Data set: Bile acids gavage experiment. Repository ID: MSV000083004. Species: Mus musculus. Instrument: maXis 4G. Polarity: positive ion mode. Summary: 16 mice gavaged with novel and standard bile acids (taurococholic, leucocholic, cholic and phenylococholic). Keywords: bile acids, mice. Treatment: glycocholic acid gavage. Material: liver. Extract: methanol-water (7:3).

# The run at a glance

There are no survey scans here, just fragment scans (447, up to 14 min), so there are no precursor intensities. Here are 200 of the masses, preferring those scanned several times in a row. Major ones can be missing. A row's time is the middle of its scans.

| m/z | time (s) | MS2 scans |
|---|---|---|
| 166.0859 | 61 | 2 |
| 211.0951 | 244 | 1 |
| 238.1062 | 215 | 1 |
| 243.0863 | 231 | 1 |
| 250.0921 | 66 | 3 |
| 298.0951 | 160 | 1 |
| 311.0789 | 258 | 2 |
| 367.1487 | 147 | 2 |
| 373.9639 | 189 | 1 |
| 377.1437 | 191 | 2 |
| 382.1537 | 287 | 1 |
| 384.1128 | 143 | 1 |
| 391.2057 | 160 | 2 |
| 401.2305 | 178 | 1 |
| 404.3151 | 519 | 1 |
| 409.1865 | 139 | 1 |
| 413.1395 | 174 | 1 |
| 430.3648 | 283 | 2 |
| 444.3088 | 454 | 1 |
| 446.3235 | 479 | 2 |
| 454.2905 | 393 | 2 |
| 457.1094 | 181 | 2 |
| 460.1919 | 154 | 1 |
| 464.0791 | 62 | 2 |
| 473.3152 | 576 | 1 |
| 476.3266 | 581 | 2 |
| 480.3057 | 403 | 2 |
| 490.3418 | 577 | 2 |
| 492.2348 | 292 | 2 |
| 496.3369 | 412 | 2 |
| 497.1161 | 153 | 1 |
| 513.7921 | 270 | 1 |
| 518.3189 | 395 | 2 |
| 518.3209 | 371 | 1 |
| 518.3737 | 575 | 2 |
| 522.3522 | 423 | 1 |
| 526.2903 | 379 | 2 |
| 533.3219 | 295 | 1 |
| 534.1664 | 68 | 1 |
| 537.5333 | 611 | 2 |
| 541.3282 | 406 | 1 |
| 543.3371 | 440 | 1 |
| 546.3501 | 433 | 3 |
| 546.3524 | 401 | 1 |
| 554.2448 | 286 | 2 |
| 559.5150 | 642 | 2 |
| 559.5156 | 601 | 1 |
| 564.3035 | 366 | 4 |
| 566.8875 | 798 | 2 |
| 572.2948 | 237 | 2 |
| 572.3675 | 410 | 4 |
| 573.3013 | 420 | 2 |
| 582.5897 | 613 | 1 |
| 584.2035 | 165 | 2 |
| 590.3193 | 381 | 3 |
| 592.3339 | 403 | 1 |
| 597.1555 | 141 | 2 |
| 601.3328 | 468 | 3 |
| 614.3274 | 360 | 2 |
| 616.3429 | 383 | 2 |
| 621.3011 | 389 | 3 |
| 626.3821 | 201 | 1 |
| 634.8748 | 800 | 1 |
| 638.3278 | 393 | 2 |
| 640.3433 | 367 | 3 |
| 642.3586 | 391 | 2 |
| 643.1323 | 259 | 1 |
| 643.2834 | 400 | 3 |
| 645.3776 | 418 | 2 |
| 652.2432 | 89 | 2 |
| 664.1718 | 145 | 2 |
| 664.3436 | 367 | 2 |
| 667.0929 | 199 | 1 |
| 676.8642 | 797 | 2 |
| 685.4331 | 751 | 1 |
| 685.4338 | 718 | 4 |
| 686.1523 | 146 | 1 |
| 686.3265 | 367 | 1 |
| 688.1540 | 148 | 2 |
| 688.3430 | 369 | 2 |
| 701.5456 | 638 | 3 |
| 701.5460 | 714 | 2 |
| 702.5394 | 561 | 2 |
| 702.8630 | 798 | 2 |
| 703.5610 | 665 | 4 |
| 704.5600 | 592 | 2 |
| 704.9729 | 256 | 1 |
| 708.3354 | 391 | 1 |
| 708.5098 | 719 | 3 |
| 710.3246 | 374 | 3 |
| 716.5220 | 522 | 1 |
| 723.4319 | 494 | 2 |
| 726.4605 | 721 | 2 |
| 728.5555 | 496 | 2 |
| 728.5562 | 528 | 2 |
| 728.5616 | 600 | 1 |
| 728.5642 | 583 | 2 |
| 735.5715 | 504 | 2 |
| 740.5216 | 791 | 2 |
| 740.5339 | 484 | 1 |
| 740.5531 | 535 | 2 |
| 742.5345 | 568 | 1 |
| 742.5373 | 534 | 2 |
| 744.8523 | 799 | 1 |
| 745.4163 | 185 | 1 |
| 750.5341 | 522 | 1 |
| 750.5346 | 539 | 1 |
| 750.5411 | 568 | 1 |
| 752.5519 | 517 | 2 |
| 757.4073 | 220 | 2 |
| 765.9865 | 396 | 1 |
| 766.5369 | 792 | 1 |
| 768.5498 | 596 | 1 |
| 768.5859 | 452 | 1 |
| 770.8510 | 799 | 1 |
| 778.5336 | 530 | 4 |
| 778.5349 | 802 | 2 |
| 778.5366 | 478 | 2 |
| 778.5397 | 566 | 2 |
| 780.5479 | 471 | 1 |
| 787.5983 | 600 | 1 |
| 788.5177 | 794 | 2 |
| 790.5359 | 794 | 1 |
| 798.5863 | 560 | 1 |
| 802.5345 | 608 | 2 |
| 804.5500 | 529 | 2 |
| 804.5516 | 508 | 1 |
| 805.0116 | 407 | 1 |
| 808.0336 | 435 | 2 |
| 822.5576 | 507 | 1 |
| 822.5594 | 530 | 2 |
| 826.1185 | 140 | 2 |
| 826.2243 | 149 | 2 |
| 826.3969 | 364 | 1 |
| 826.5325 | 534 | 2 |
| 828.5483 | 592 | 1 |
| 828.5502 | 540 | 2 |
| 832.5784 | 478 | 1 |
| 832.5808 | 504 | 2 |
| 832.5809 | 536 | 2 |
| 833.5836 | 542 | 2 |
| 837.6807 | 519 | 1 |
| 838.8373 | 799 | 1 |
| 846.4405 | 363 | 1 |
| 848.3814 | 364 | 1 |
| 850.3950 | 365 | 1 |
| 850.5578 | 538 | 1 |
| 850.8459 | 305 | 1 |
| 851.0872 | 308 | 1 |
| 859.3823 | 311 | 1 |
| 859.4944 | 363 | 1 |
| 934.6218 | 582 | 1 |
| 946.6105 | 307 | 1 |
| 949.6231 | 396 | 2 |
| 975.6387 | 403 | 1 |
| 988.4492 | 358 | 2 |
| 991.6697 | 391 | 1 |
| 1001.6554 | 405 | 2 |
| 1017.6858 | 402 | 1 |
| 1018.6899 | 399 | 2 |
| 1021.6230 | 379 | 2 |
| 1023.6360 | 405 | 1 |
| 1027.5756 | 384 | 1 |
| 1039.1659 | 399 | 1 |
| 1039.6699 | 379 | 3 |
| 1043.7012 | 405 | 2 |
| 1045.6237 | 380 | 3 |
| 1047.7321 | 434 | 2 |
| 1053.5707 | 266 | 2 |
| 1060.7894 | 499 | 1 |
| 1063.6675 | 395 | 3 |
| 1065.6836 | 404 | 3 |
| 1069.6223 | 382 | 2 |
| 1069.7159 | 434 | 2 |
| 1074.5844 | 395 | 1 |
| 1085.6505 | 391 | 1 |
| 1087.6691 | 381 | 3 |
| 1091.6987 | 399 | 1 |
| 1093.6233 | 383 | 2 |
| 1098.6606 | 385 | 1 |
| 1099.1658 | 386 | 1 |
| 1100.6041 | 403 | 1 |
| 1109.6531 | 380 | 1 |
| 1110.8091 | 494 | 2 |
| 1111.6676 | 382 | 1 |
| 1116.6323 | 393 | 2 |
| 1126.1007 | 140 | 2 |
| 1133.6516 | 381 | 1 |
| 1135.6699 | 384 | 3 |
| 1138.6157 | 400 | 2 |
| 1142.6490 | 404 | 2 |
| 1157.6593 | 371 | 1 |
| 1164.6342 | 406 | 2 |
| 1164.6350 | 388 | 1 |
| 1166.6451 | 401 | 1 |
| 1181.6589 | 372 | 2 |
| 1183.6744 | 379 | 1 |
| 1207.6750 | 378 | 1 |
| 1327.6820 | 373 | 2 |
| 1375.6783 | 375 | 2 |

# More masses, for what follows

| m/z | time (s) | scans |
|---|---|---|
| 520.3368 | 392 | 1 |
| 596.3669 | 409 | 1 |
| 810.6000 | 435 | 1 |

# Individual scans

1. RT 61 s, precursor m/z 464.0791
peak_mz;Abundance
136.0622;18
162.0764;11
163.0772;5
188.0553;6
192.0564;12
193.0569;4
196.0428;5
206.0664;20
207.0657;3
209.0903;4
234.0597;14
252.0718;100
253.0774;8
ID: Putatively 2-[[9-[(2S,3S,4R,5R)-3,4-dihydroxy-5-(phosphonooxymethyl)oxolan-2-yl]purin-6-yl]amino]butanedioic acid (C14H18N5O11P, [M+H]+): c1(NC(CC(=O)O)C(=O)O)ncnc2c1ncn2C1OC(COP(=O)(O)O)C(O)C1O. (Purine nucleotides).
Peak formulas, by exact mass:
- 136.0622 C5H6N5+ protonated adenine
- 162.0764 C6H12NO4+

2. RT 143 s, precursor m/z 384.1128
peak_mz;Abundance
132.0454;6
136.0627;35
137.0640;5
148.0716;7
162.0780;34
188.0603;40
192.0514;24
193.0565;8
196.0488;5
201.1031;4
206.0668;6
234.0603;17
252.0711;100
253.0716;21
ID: Best structure, with high confidence: S-N6-succinyladenosine, O=C(O)CC(Nc1ncnc2c1ncn2C1OC(CO)C(O)C1O)C(=O)O (C14H17N5O8, [M+H]+). Class: Purine nucleosides.
Ranked candidates for C14H17N5O8 [M+H]+:
- S-N6-succinyladenosine, O=C(O)CC(Nc1ncnc2c1ncn2C1OC(CO)C(O)C1O)C(=O)O, p=92%
- other, p=8%
Peak formulas, by exact mass:
- 132.0454 C8H6NO+
- 136.0627 C5H6N5+ protonated adenine
- 148.0716 C4H10N3O3+
- 162.0780 C7H8N5+
- 192.0514 C7H6N5O2+
- 201.1031 C12H13N2O+
- 234.0603 C8H12NO7+
- 252.0711 C8H14NO8+

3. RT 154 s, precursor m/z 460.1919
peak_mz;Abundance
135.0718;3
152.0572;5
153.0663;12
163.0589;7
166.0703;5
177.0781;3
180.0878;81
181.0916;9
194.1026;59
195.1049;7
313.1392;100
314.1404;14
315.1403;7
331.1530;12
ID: Best structure, with high confidence: 5-methyltetrahydrofolic acid, CN1c2c(nc(N)[nH]c2=O)NCC1CNc1ccc(C(=O)NC(CCC(=O)O)C(=O)O)cc1 (C20H25N7O6, [M+H]+). Class: Pteridines and derivatives.
Ranked candidates for C20H25N7O6 [M+H]+:
- 5-methyltetrahydrofolic acid, CN1c2c(nc(N)[nH]c2=O)NCC1CNc1ccc(C(=O)NC(CCC(=O)O)C(=O)O)cc1, p=93%
- other, p=7%
Peak formulas, by exact mass:
- 152.0572 C5H6N5O+
- 153.0663 C7H9N2O2+
- 166.0703 C5H12NO5+
- 180.0878 C7H10N5O+
- 194.1026 C7H16NO5+
- 313.1392 C14H21N2O6+
- 315.1403 C11H19N6O5+

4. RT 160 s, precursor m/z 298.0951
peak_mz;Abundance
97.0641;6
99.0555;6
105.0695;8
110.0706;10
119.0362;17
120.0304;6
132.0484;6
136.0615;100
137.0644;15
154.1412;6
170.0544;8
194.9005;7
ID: [M+H]+ of C11H15N5O3S, probably 5'-methylthioadenosine, CSCC1OC(n2cnc3c(N)ncnc32)C(O)C1O.
Ranked candidates for C11H15N5O3S [M+H]+:
- 5'-methylthioadenosine, CSCC1OC(n2cnc3c(N)ncnc32)C(O)C1O, p=70%
- other, p=30%
Peak formulas, by exact mass:
- 97.0641 C6H9O+
- 99.0555 C4H7N2O+
- 105.0695 C8H9+
- 110.0706 C5H8N3+
- 119.0362 C5H3N4+
- 132.0484 C5H10NOS+
- 136.0615 C5H6N5+ protonated adenine

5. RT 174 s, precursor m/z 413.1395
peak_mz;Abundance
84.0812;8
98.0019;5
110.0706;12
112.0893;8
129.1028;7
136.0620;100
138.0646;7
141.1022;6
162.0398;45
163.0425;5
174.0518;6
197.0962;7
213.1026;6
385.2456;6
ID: [M+H]+ of C15H20N6O8; best candidate, uncertain: N6-Threonylcarbamoyladenosine, CC(O)C(NC(=O)Nc1ncnc2c1ncn2C1OC(CO)C(O)C1O)C(=O)O. Class: Purine nucleosides.
Ranked candidates for C15H20N6O8 [M+H]+:
- N6-Threonylcarbamoyladenosine, CC(O)C(NC(=O)Nc1ncnc2c1ncn2C1OC(CO)C(O)C1O)C(=O)O, p=62%
- CC(O)C(NC(=O)Nc1ncnc2nc[nH]c12)C(=O)OC1OC(CO)C(O)C1O, p=3%
- other, p=35%
Peak formulas, by exact mass:
- 84.0812 C5H10N+
- 110.0706 C5H8N3+
- 129.1028 C6H13N2O+
- 136.0620 C5H6N5+
- 141.1022 C7H13N2O+
- 162.0398 C5H8NO5+
- 174.0518 C5H8N3O4+
- 213.1026 C13H13N2O+

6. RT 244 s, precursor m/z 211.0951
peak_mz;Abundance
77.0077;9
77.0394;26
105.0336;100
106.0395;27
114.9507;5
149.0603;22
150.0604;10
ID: [M+H]+ of C11H14O4, probably 2-(2-Hydroxyethoxy)ethyl benzoate, O=C(OCCOCCO)c1ccccc1. Class: Benzene and substituted derivatives.
Ranked candidates for C11H14O4 [M+H]+:
- 2-(2-Hydroxyethoxy)ethyl benzoate, O=C(OCCOCCO)c1ccccc1, p=72%
- other, p=28%
Peak formulas, by exact mass:
- 77.0394 C6H5+ phenyl
- 105.0336 C7H5O+ benzoyl
- 149.0603 C9H9O2+ (C2H6O2 lost)

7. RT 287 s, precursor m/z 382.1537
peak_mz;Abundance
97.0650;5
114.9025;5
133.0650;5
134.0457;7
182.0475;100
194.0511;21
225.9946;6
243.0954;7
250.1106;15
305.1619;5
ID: [M+H]+ of C16H23N5O4S, probably CSc1nc(NCC=C(C)C)c2ncn(C3OC(CO)C(O)C3O)c2n1. Class: Purine nucleosides.
Ranked candidates for C16H23N5O4S [M+H]+:
- CSc1nc(NCC=C(C)C)c2ncn(C3OC(CO)C(O)C3O)c2n1, p=76%
- other, p=24%
Peak formulas, by exact mass:
- 97.0650 C6H9O+
- 133.0650 C9H9O+
- 194.0511 C9H10N2OS+•
- 243.0954 C14H15N2S+
- 250.1106 C10H20NO4S+
- 305.1619 C15H21N4O3+ (CH3NOS lost)

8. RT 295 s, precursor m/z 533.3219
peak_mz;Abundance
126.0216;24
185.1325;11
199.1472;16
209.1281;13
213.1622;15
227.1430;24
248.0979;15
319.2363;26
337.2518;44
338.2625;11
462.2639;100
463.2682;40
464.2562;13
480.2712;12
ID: [M+NH4]+ of C26H45NO7S; probably Taurocholic acid, CC(CCC(=O)NCCS(=O)(=O)O)C1CCC2C3C(O)CC4CC(O)CCC4(C)C3CC(O)C12C or a near isomer. Class: Steroids and steroid derivatives.
Ranked candidates for C26H45NO7S [M+NH4]+:
- Taurocholic acid, CC(CCC(=O)NCCS(=O)(=O)O)C1CCC2C3C(O)CC4CC(O)CCC4(C)C3CC(O)C12C, p=48%
- CC(CCC(=O)NCCS(=O)(=O)O)C1CCC2C3(O)CCC4CC(O)CCC4(C)C3CC(O)C12C, p=10%
- other, p=42%
Peak formulas, by exact mass:
- 126.0216 C2H8NO3S+
- 185.1325 C14H17+
- 209.1281 C11H17N2O2+
- 227.1430 C16H19O+
- 248.0979 C13H16N2OS+•

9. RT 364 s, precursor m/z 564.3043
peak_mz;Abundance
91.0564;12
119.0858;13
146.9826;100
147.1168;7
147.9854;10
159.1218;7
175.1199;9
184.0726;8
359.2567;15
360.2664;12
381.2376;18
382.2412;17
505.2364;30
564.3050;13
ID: Likely the lipid LPC 20:5 (C28H48NO7P, [M+Na]+).
Peak formulas, by exact mass:
- 119.0858 C9H11+
- 146.9826 C2H5NaO4P+
- 147.1168 C11H15+
- 564.3050 precursor

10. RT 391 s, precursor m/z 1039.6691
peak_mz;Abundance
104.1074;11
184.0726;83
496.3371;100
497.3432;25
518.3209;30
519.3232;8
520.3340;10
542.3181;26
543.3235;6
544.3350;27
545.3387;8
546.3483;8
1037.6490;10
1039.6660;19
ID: Likely the lipid LPC 18:2 (C26H50NO7P, [2M+H]+). Another ion of the same compound would help confirm this.
Peak formulas, by exact mass:
- 104.1074 C5H14NO+
- 1039.6660 precursor

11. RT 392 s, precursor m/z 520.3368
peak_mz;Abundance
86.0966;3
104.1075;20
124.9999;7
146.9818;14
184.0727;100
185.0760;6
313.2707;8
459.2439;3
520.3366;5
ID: A weak lead: LPC 18:2, C26H50NO7P, [M+H]+.
Peak formulas, by exact mass:
- 104.1075 C5H14NO+
- 124.9999 C2H6O4P+
- 520.3366 precursor

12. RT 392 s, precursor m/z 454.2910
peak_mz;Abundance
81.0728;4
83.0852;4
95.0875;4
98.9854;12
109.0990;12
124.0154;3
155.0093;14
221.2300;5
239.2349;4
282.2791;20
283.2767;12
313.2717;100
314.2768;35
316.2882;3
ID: Fragments are those of a lysophosphatidylethanolamine. Mass fits LPE 16:0, C21H44NO7P, as [M+H]+.
Peak formulas, by exact mass:
- 282.2791 C18H36NO+

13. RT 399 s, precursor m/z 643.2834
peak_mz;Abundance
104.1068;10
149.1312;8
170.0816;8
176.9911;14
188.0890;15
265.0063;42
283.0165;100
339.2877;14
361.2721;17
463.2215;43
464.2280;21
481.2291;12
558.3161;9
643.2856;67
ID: Likely the lipid LPI 20:4 (C29H49O12P, [M+Na]+). This scan alone may not settle the call.
Peak formulas, by exact mass:
- 339.2877 C19H40NaO3+
- 361.2721 C21H38NaO3+
- 463.2215 C23H37NaO6P+
- 464.2280 C23H38NaO6P+•
- 643.2856 precursor

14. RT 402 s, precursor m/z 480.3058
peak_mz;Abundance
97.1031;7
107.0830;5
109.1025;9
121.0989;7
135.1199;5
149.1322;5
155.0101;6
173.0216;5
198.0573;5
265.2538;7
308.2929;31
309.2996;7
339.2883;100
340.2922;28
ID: [M+H]+ of LPE 18:1, C23H46NO7P (rule-based lipid annotation).
Peak formulas, by exact mass:
- 149.1322 C11H17+
- 155.0101 C3H8O5P+
- 173.0216 C3H10O6P+
- 265.2538 C18H33O+
- 339.2883 C21H39O3+

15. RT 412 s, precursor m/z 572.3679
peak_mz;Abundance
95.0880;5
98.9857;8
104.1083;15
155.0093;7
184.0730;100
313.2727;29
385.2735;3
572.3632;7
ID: lysophosphatidylcholine; LPC 22:4; C30H54NO7P; [M+H]+.
Peak formulas, by exact mass:
- 313.2727 C19H37O3+

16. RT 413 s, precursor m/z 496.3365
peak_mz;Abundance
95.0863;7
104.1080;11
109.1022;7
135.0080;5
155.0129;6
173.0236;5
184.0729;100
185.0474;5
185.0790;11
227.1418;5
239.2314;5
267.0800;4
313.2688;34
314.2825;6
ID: LPC 16:0, C24H50NO7P, [M+H]+; lysophosphatidylcholine by its class-specific fragments.
Peak formulas, by exact mass:
- 95.0863 C7H11+
- 104.1080 C5H14NO+
- 109.1022 C8H13+
- 227.1418 C9H24O4P+

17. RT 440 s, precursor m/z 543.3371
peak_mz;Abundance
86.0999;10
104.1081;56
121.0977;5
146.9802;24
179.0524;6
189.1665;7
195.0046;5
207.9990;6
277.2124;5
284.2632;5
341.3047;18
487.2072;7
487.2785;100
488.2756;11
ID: A weak lead: PC 16:0;O, C24H48NO9P, [M+NH4]+.
Peak formulas, by exact mass:
- 121.0977 C4H13N2O2+
- 146.9802 C3HNO6+•
- 277.2124 C13H29N2O4+
- 341.3047 C21H41O3+
- 487.2785 C20H44N2O9P+ (C4H8 lost)

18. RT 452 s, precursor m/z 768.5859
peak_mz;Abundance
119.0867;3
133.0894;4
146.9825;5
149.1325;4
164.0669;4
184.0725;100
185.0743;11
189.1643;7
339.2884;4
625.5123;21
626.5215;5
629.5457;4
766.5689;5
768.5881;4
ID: Likely the lipid PC O-36:4 (C44H82NO7P, [M+H]+).
Peak formulas, by exact mass:
- 189.1643 C14H21+
- 339.2884 C21H39O3+
- 768.5881 precursor

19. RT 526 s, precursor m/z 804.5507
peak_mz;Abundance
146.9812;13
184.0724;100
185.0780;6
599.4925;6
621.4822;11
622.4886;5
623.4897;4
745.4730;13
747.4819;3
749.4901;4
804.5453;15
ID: Lipid PC 38:7 (C46H78NO8P, [M+H]+); chains and positions are not fixed.

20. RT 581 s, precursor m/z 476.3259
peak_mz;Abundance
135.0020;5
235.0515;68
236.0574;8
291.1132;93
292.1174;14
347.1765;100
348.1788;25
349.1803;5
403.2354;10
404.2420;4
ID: [M+NH4]+ of C28H43O3P; best candidate, uncertain: bis(2,4-ditert-butylphenyl) hydrogen phosphite, CC(C)(C)c1ccc(OP(O)Oc2ccc(C(C)(C)C)cc2C(C)(C)C)c(C(C)(C)C)c1. Class: Benzene and substituted derivatives.
Ranked candidates for C28H43O3P [M+NH4]+:
- bis(2,4-ditert-butylphenyl) hydrogen phosphite, CC(C)(C)c1ccc(OP(O)Oc2ccc(C(C)(C)C)cc2C(C)(C)C)c(C(C)(C)C)c1, p=57%
- other, p=43%
Peak formulas, by exact mass:
- 235.0515 C12H12O3P+
- 291.1132 C16H20O3P+
- 347.1765 C20H28O3P+

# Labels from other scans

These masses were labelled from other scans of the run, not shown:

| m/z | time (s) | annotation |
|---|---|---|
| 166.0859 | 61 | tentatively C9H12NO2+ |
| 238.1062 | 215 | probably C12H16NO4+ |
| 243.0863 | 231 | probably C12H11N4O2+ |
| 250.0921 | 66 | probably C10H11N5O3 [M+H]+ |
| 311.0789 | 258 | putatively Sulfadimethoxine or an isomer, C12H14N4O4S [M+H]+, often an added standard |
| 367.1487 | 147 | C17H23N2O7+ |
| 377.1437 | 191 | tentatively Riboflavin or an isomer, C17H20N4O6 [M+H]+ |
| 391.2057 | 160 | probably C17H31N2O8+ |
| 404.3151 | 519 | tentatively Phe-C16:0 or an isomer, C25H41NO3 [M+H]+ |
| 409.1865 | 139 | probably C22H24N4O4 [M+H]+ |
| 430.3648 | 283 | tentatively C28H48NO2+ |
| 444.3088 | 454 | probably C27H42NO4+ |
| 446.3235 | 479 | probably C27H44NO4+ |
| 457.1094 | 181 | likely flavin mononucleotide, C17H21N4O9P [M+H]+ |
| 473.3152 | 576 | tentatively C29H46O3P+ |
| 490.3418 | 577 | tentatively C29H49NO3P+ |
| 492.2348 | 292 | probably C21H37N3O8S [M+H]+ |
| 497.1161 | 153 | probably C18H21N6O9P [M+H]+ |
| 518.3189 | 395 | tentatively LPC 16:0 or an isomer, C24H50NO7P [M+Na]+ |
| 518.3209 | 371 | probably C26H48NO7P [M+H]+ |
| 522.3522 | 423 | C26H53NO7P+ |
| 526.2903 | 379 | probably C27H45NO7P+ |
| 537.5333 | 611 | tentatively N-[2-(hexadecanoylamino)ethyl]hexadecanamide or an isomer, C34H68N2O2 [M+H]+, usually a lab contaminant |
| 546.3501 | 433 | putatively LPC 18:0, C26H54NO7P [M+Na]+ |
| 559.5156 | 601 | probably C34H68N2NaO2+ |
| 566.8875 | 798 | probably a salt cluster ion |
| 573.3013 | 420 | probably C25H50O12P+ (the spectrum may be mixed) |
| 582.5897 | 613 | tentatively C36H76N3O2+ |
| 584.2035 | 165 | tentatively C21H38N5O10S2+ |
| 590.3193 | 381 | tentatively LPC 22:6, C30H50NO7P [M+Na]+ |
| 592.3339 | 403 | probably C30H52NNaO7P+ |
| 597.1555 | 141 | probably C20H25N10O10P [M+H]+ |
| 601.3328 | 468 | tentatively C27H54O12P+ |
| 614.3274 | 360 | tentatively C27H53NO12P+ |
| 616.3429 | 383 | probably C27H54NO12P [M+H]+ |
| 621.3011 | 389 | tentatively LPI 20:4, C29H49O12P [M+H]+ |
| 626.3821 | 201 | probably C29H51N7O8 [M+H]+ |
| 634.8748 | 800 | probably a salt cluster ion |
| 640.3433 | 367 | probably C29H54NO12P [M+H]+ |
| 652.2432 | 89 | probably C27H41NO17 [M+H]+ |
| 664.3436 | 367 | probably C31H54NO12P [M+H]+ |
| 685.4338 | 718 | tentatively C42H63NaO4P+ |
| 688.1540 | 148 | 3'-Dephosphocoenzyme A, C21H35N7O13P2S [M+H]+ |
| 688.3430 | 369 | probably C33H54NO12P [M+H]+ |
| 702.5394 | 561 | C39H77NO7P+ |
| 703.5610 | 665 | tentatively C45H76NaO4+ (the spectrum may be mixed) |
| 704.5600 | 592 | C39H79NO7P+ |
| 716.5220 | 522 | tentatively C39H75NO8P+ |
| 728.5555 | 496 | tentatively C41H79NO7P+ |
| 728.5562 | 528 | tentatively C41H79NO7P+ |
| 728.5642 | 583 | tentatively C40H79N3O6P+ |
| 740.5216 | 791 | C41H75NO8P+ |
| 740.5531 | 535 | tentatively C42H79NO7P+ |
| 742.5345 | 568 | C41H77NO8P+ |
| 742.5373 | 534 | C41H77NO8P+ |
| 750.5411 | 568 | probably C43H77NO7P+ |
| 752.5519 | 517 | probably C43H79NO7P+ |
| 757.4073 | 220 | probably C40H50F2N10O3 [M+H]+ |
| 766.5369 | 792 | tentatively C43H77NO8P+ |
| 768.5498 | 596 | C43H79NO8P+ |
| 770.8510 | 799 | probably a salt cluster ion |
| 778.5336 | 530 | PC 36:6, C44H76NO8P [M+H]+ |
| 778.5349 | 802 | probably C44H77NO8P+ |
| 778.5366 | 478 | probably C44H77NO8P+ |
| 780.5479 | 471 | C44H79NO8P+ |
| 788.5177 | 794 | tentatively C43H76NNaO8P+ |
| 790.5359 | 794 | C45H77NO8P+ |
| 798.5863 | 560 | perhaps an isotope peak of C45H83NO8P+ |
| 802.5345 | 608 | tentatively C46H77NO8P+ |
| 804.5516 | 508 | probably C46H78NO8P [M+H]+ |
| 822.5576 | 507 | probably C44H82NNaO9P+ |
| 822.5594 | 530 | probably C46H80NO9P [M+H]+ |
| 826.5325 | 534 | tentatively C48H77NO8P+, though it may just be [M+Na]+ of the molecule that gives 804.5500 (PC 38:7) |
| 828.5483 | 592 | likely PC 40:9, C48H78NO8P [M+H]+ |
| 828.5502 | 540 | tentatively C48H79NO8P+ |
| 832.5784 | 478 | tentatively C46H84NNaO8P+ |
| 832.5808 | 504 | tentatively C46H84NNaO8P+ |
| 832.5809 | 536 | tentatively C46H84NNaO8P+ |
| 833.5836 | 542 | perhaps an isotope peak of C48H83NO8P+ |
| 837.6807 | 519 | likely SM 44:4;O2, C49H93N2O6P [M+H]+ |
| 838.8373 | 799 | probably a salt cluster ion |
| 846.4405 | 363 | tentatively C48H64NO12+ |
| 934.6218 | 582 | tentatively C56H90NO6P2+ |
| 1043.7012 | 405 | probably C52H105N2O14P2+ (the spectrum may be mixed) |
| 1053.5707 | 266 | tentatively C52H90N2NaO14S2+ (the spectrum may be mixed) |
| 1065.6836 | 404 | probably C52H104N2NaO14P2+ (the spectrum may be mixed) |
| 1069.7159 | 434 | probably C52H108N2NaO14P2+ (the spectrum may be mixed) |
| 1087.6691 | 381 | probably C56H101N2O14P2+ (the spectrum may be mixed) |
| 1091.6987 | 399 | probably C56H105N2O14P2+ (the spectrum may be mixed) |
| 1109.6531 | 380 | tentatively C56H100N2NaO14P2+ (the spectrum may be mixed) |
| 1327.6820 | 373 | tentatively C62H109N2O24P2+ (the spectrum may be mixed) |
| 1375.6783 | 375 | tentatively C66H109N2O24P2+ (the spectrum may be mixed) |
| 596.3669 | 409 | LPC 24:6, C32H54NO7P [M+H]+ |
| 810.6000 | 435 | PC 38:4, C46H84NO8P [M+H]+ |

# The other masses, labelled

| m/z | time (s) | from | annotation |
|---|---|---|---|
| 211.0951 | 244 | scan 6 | likely 2-(2-Hydroxyethoxy)ethyl benzoate, C11H14O4 [M+H]+, usually a lab contaminant |
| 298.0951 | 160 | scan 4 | likely 5'-methylthioadenosine, C11H15N5O3S [M+H]+ |
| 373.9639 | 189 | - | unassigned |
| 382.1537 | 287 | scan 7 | likely CSc1nc(NCC=C(C)C)c2ncn(C3OC(CO)C(O)C3O)c2n1, C16H23N5O4S [M+H]+ |
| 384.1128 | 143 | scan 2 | S-N6-succinyladenosine, C14H17N5O8 [M+H]+ |
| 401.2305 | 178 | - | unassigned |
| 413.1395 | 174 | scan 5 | tentatively N6-Threonylcarbamoyladenosine, C15H20N6O8 [M+H]+ |
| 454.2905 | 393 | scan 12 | LPE 16:0, C21H44NO7P [M+H]+ |
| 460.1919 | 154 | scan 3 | 5-methyltetrahydrofolic acid, C20H25N7O6 [M+H]+ |
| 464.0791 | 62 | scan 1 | putatively 2-[[9-[(2S,3S,4R,5R)-3,4-dihydroxy-5-(phosphonooxymethyl)oxolan-2-yl]purin-6-yl]amino]butanedioic acid, C14H18N5O11P [M+H]+ |
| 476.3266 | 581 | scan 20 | tentatively bis(2,4-ditert-butylphenyl) hydrogen phosphite, C28H43O3P [M+NH4]+, usually a lab contaminant |
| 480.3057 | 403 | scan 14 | LPE 18:1, C23H46NO7P [M+H]+ |
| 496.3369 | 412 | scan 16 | LPC 16:0, C24H50NO7P [M+H]+ |
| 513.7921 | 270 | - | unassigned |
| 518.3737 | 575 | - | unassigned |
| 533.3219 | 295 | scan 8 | likely Taurocholic acid or an isomer, C26H45NO7S [M+NH4]+ |
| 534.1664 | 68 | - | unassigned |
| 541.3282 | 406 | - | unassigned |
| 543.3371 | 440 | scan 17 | tentatively PC 16:0;O, C24H48NO9P [M+NH4]+ |
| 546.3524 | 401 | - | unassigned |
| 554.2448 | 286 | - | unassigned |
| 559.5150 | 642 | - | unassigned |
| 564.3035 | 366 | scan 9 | likely LPC 20:5, C28H48NO7P [M+Na]+ |
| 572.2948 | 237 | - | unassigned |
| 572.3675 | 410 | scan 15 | LPC 22:4, C30H54NO7P [M+H]+ |
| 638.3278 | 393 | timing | probably [M+NH4]+ of the molecule that gives 621.3011 (tentatively LPI 20:4) |
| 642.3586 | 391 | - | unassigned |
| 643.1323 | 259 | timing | probably [2M+Na]+ of the molecule that gives 311.0789 (putatively Sulfadimethoxine or an isomer), often an added standard |
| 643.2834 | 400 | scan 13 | likely LPI 20:4, C29H49O12P [M+Na]+ |
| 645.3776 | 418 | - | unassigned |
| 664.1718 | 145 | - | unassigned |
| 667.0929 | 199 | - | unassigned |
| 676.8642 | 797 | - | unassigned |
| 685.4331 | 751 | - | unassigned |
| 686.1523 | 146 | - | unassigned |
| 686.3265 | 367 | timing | probably [M+Na]+ of the molecule that gives 664.3436 (C31H54NO12P) |
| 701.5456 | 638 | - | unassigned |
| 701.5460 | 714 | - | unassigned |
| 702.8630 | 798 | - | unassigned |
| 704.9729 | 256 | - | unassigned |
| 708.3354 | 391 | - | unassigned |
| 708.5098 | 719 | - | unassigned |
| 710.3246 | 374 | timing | probably [M+Na]+ of the molecule that gives 688.3430 (C33H54NO12P) |
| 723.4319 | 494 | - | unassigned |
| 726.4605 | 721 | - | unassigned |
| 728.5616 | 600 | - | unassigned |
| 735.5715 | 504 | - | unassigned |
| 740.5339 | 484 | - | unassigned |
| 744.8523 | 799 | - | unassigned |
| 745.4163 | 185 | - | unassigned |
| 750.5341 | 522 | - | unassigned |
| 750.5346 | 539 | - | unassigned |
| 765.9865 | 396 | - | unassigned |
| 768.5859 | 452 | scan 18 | likely PC O-36:4, C44H82NO7P [M+H]+ |
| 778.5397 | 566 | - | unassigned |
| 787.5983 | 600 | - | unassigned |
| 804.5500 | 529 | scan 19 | PC 38:7, C46H78NO8P [M+H]+ |
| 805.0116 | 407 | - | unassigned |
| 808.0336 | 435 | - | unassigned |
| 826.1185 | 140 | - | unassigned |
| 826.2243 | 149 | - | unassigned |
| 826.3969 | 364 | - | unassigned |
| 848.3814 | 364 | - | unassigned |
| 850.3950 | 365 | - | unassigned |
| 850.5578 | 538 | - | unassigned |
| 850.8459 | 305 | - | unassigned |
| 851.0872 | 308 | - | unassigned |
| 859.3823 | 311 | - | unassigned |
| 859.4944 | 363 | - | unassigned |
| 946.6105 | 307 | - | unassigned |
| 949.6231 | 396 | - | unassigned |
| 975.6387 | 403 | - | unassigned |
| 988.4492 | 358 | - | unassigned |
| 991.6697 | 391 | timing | probably [2M+H]+ of the molecule that gives 518.3189 (tentatively LPC 16:0 or an isomer) |
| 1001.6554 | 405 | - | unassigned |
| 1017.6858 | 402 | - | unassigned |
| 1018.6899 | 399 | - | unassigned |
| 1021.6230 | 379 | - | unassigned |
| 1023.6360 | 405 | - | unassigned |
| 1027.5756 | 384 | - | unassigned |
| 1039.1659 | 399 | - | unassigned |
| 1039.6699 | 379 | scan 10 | likely LPC 18:2, C26H50NO7P [2M+H]+ |
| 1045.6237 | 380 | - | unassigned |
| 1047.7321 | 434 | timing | probably [2M+H]+ of the molecule that gives 546.3501 (putatively LPC 18:0) |
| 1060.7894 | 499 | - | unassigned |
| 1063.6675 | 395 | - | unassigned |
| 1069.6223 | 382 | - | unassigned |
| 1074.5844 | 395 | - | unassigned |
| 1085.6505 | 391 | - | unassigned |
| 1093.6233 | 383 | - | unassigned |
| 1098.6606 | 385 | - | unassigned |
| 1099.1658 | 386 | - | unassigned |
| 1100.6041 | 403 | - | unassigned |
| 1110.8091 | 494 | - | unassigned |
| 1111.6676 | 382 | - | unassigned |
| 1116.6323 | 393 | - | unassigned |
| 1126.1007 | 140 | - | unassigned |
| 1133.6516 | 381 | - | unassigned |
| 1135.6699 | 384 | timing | probably [2M+H]+ of the molecule that gives 590.3193 (tentatively LPC 22:6) |
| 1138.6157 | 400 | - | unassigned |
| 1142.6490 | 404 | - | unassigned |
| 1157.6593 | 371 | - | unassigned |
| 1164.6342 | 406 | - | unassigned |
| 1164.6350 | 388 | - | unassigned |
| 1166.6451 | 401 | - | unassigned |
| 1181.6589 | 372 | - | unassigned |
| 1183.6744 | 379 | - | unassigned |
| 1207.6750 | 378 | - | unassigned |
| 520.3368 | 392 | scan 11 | tentatively LPC 18:2, C26H50NO7P [M+H]+ |

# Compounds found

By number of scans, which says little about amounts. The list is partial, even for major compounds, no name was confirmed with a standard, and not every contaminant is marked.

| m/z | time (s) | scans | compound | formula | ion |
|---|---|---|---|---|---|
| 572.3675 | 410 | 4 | LPC 22:4 | C30H54NO7P | [M+H]+ |
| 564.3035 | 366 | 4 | likely LPC 20:5 | C28H48NO7P | [M+Na]+ |
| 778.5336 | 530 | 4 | PC 36:6 | C44H76NO8P | [M+H]+ |
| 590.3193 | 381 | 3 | tentatively LPC 22:6 | C30H50NO7P | [M+Na]+ |
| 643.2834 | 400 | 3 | likely LPI 20:4 | C29H49O12P | [M+Na]+ |
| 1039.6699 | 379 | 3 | likely LPC 18:2 | C26H50NO7P | [2M+H]+ |
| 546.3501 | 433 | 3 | putatively LPC 18:0 | C26H54NO7P | [M+Na]+ |
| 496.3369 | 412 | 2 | LPC 16:0 | C24H50NO7P | [M+H]+ |
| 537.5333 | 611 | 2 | tentatively N-[2-(hexadecanoylamino)ethyl]hexadecanamide or an isomer, usually a lab contaminant | C34H68N2O2 | [M+H]+ |
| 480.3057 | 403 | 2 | LPE 18:1 | C23H46NO7P | [M+H]+ |
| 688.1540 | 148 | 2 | 3'-Dephosphocoenzyme A | C21H35N7O13P2S | [M+H]+ |
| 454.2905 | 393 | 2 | LPE 16:0 | C21H44NO7P | [M+H]+ |
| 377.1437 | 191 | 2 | tentatively Riboflavin or an isomer | C17H20N4O6 | [M+H]+ |
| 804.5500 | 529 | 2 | PC 38:7 | C46H78NO8P | [M+H]+ |
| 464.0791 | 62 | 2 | putatively 2-[[9-[(2S,3S,4R,5R)-3,4-dihydroxy-5-(phosphonooxymethyl)oxolan-2-yl]purin-6-yl]amino]butanedioic acid | C14H18N5O11P | [M+H]+ |
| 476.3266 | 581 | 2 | tentatively bis(2,4-ditert-butylphenyl) hydrogen phosphite, usually a lab contaminant | C28H43O3P | [M+NH4]+ |
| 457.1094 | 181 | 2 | likely flavin mononucleotide | C17H21N4O9P | [M+H]+ |
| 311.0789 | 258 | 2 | putatively Sulfadimethoxine or an isomer, often an added standard | C12H14N4O4S | [M+H]+ |
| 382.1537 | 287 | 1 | likely CSc1nc(NCC=C(C)C)c2ncn(C3OC(CO)C(O)C3O)c2n1 | C16H23N5O4S | [M+H]+ |
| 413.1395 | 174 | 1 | tentatively N6-Threonylcarbamoyladenosine | C15H20N6O8 | [M+H]+ |
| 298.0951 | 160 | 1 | likely 5'-methylthioadenosine | C11H15N5O3S | [M+H]+ |
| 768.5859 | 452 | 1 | likely PC O-36:4 | C44H82NO7P | [M+H]+ |
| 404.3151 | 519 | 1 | tentatively Phe-C16:0 or an isomer | C25H41NO3 | [M+H]+ |
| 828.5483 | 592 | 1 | likely PC 40:9 | C48H78NO8P | [M+H]+ |
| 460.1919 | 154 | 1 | 5-methyltetrahydrofolic acid | C20H25N7O6 | [M+H]+ |
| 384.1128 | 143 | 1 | S-N6-succinyladenosine | C14H17N5O8 | [M+H]+ |
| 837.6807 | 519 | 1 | likely SM 44:4;O2 | C49H93N2O6P | [M+H]+ |
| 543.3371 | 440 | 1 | tentatively PC 16:0;O | C24H48NO9P | [M+NH4]+ |
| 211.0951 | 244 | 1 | likely 2-(2-Hydroxyethoxy)ethyl benzoate, usually a lab contaminant | C11H14O4 | [M+H]+ |
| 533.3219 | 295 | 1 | likely Taurocholic acid or an isomer | C26H45NO7S | [M+NH4]+ |
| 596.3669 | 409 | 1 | LPC 24:6 | C32H54NO7P | [M+H]+ |
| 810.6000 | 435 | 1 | PC 38:4 | C46H84NO8P | [M+H]+ |
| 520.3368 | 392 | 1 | tentatively LPC 18:2 | C26H50NO7P | [M+H]+ |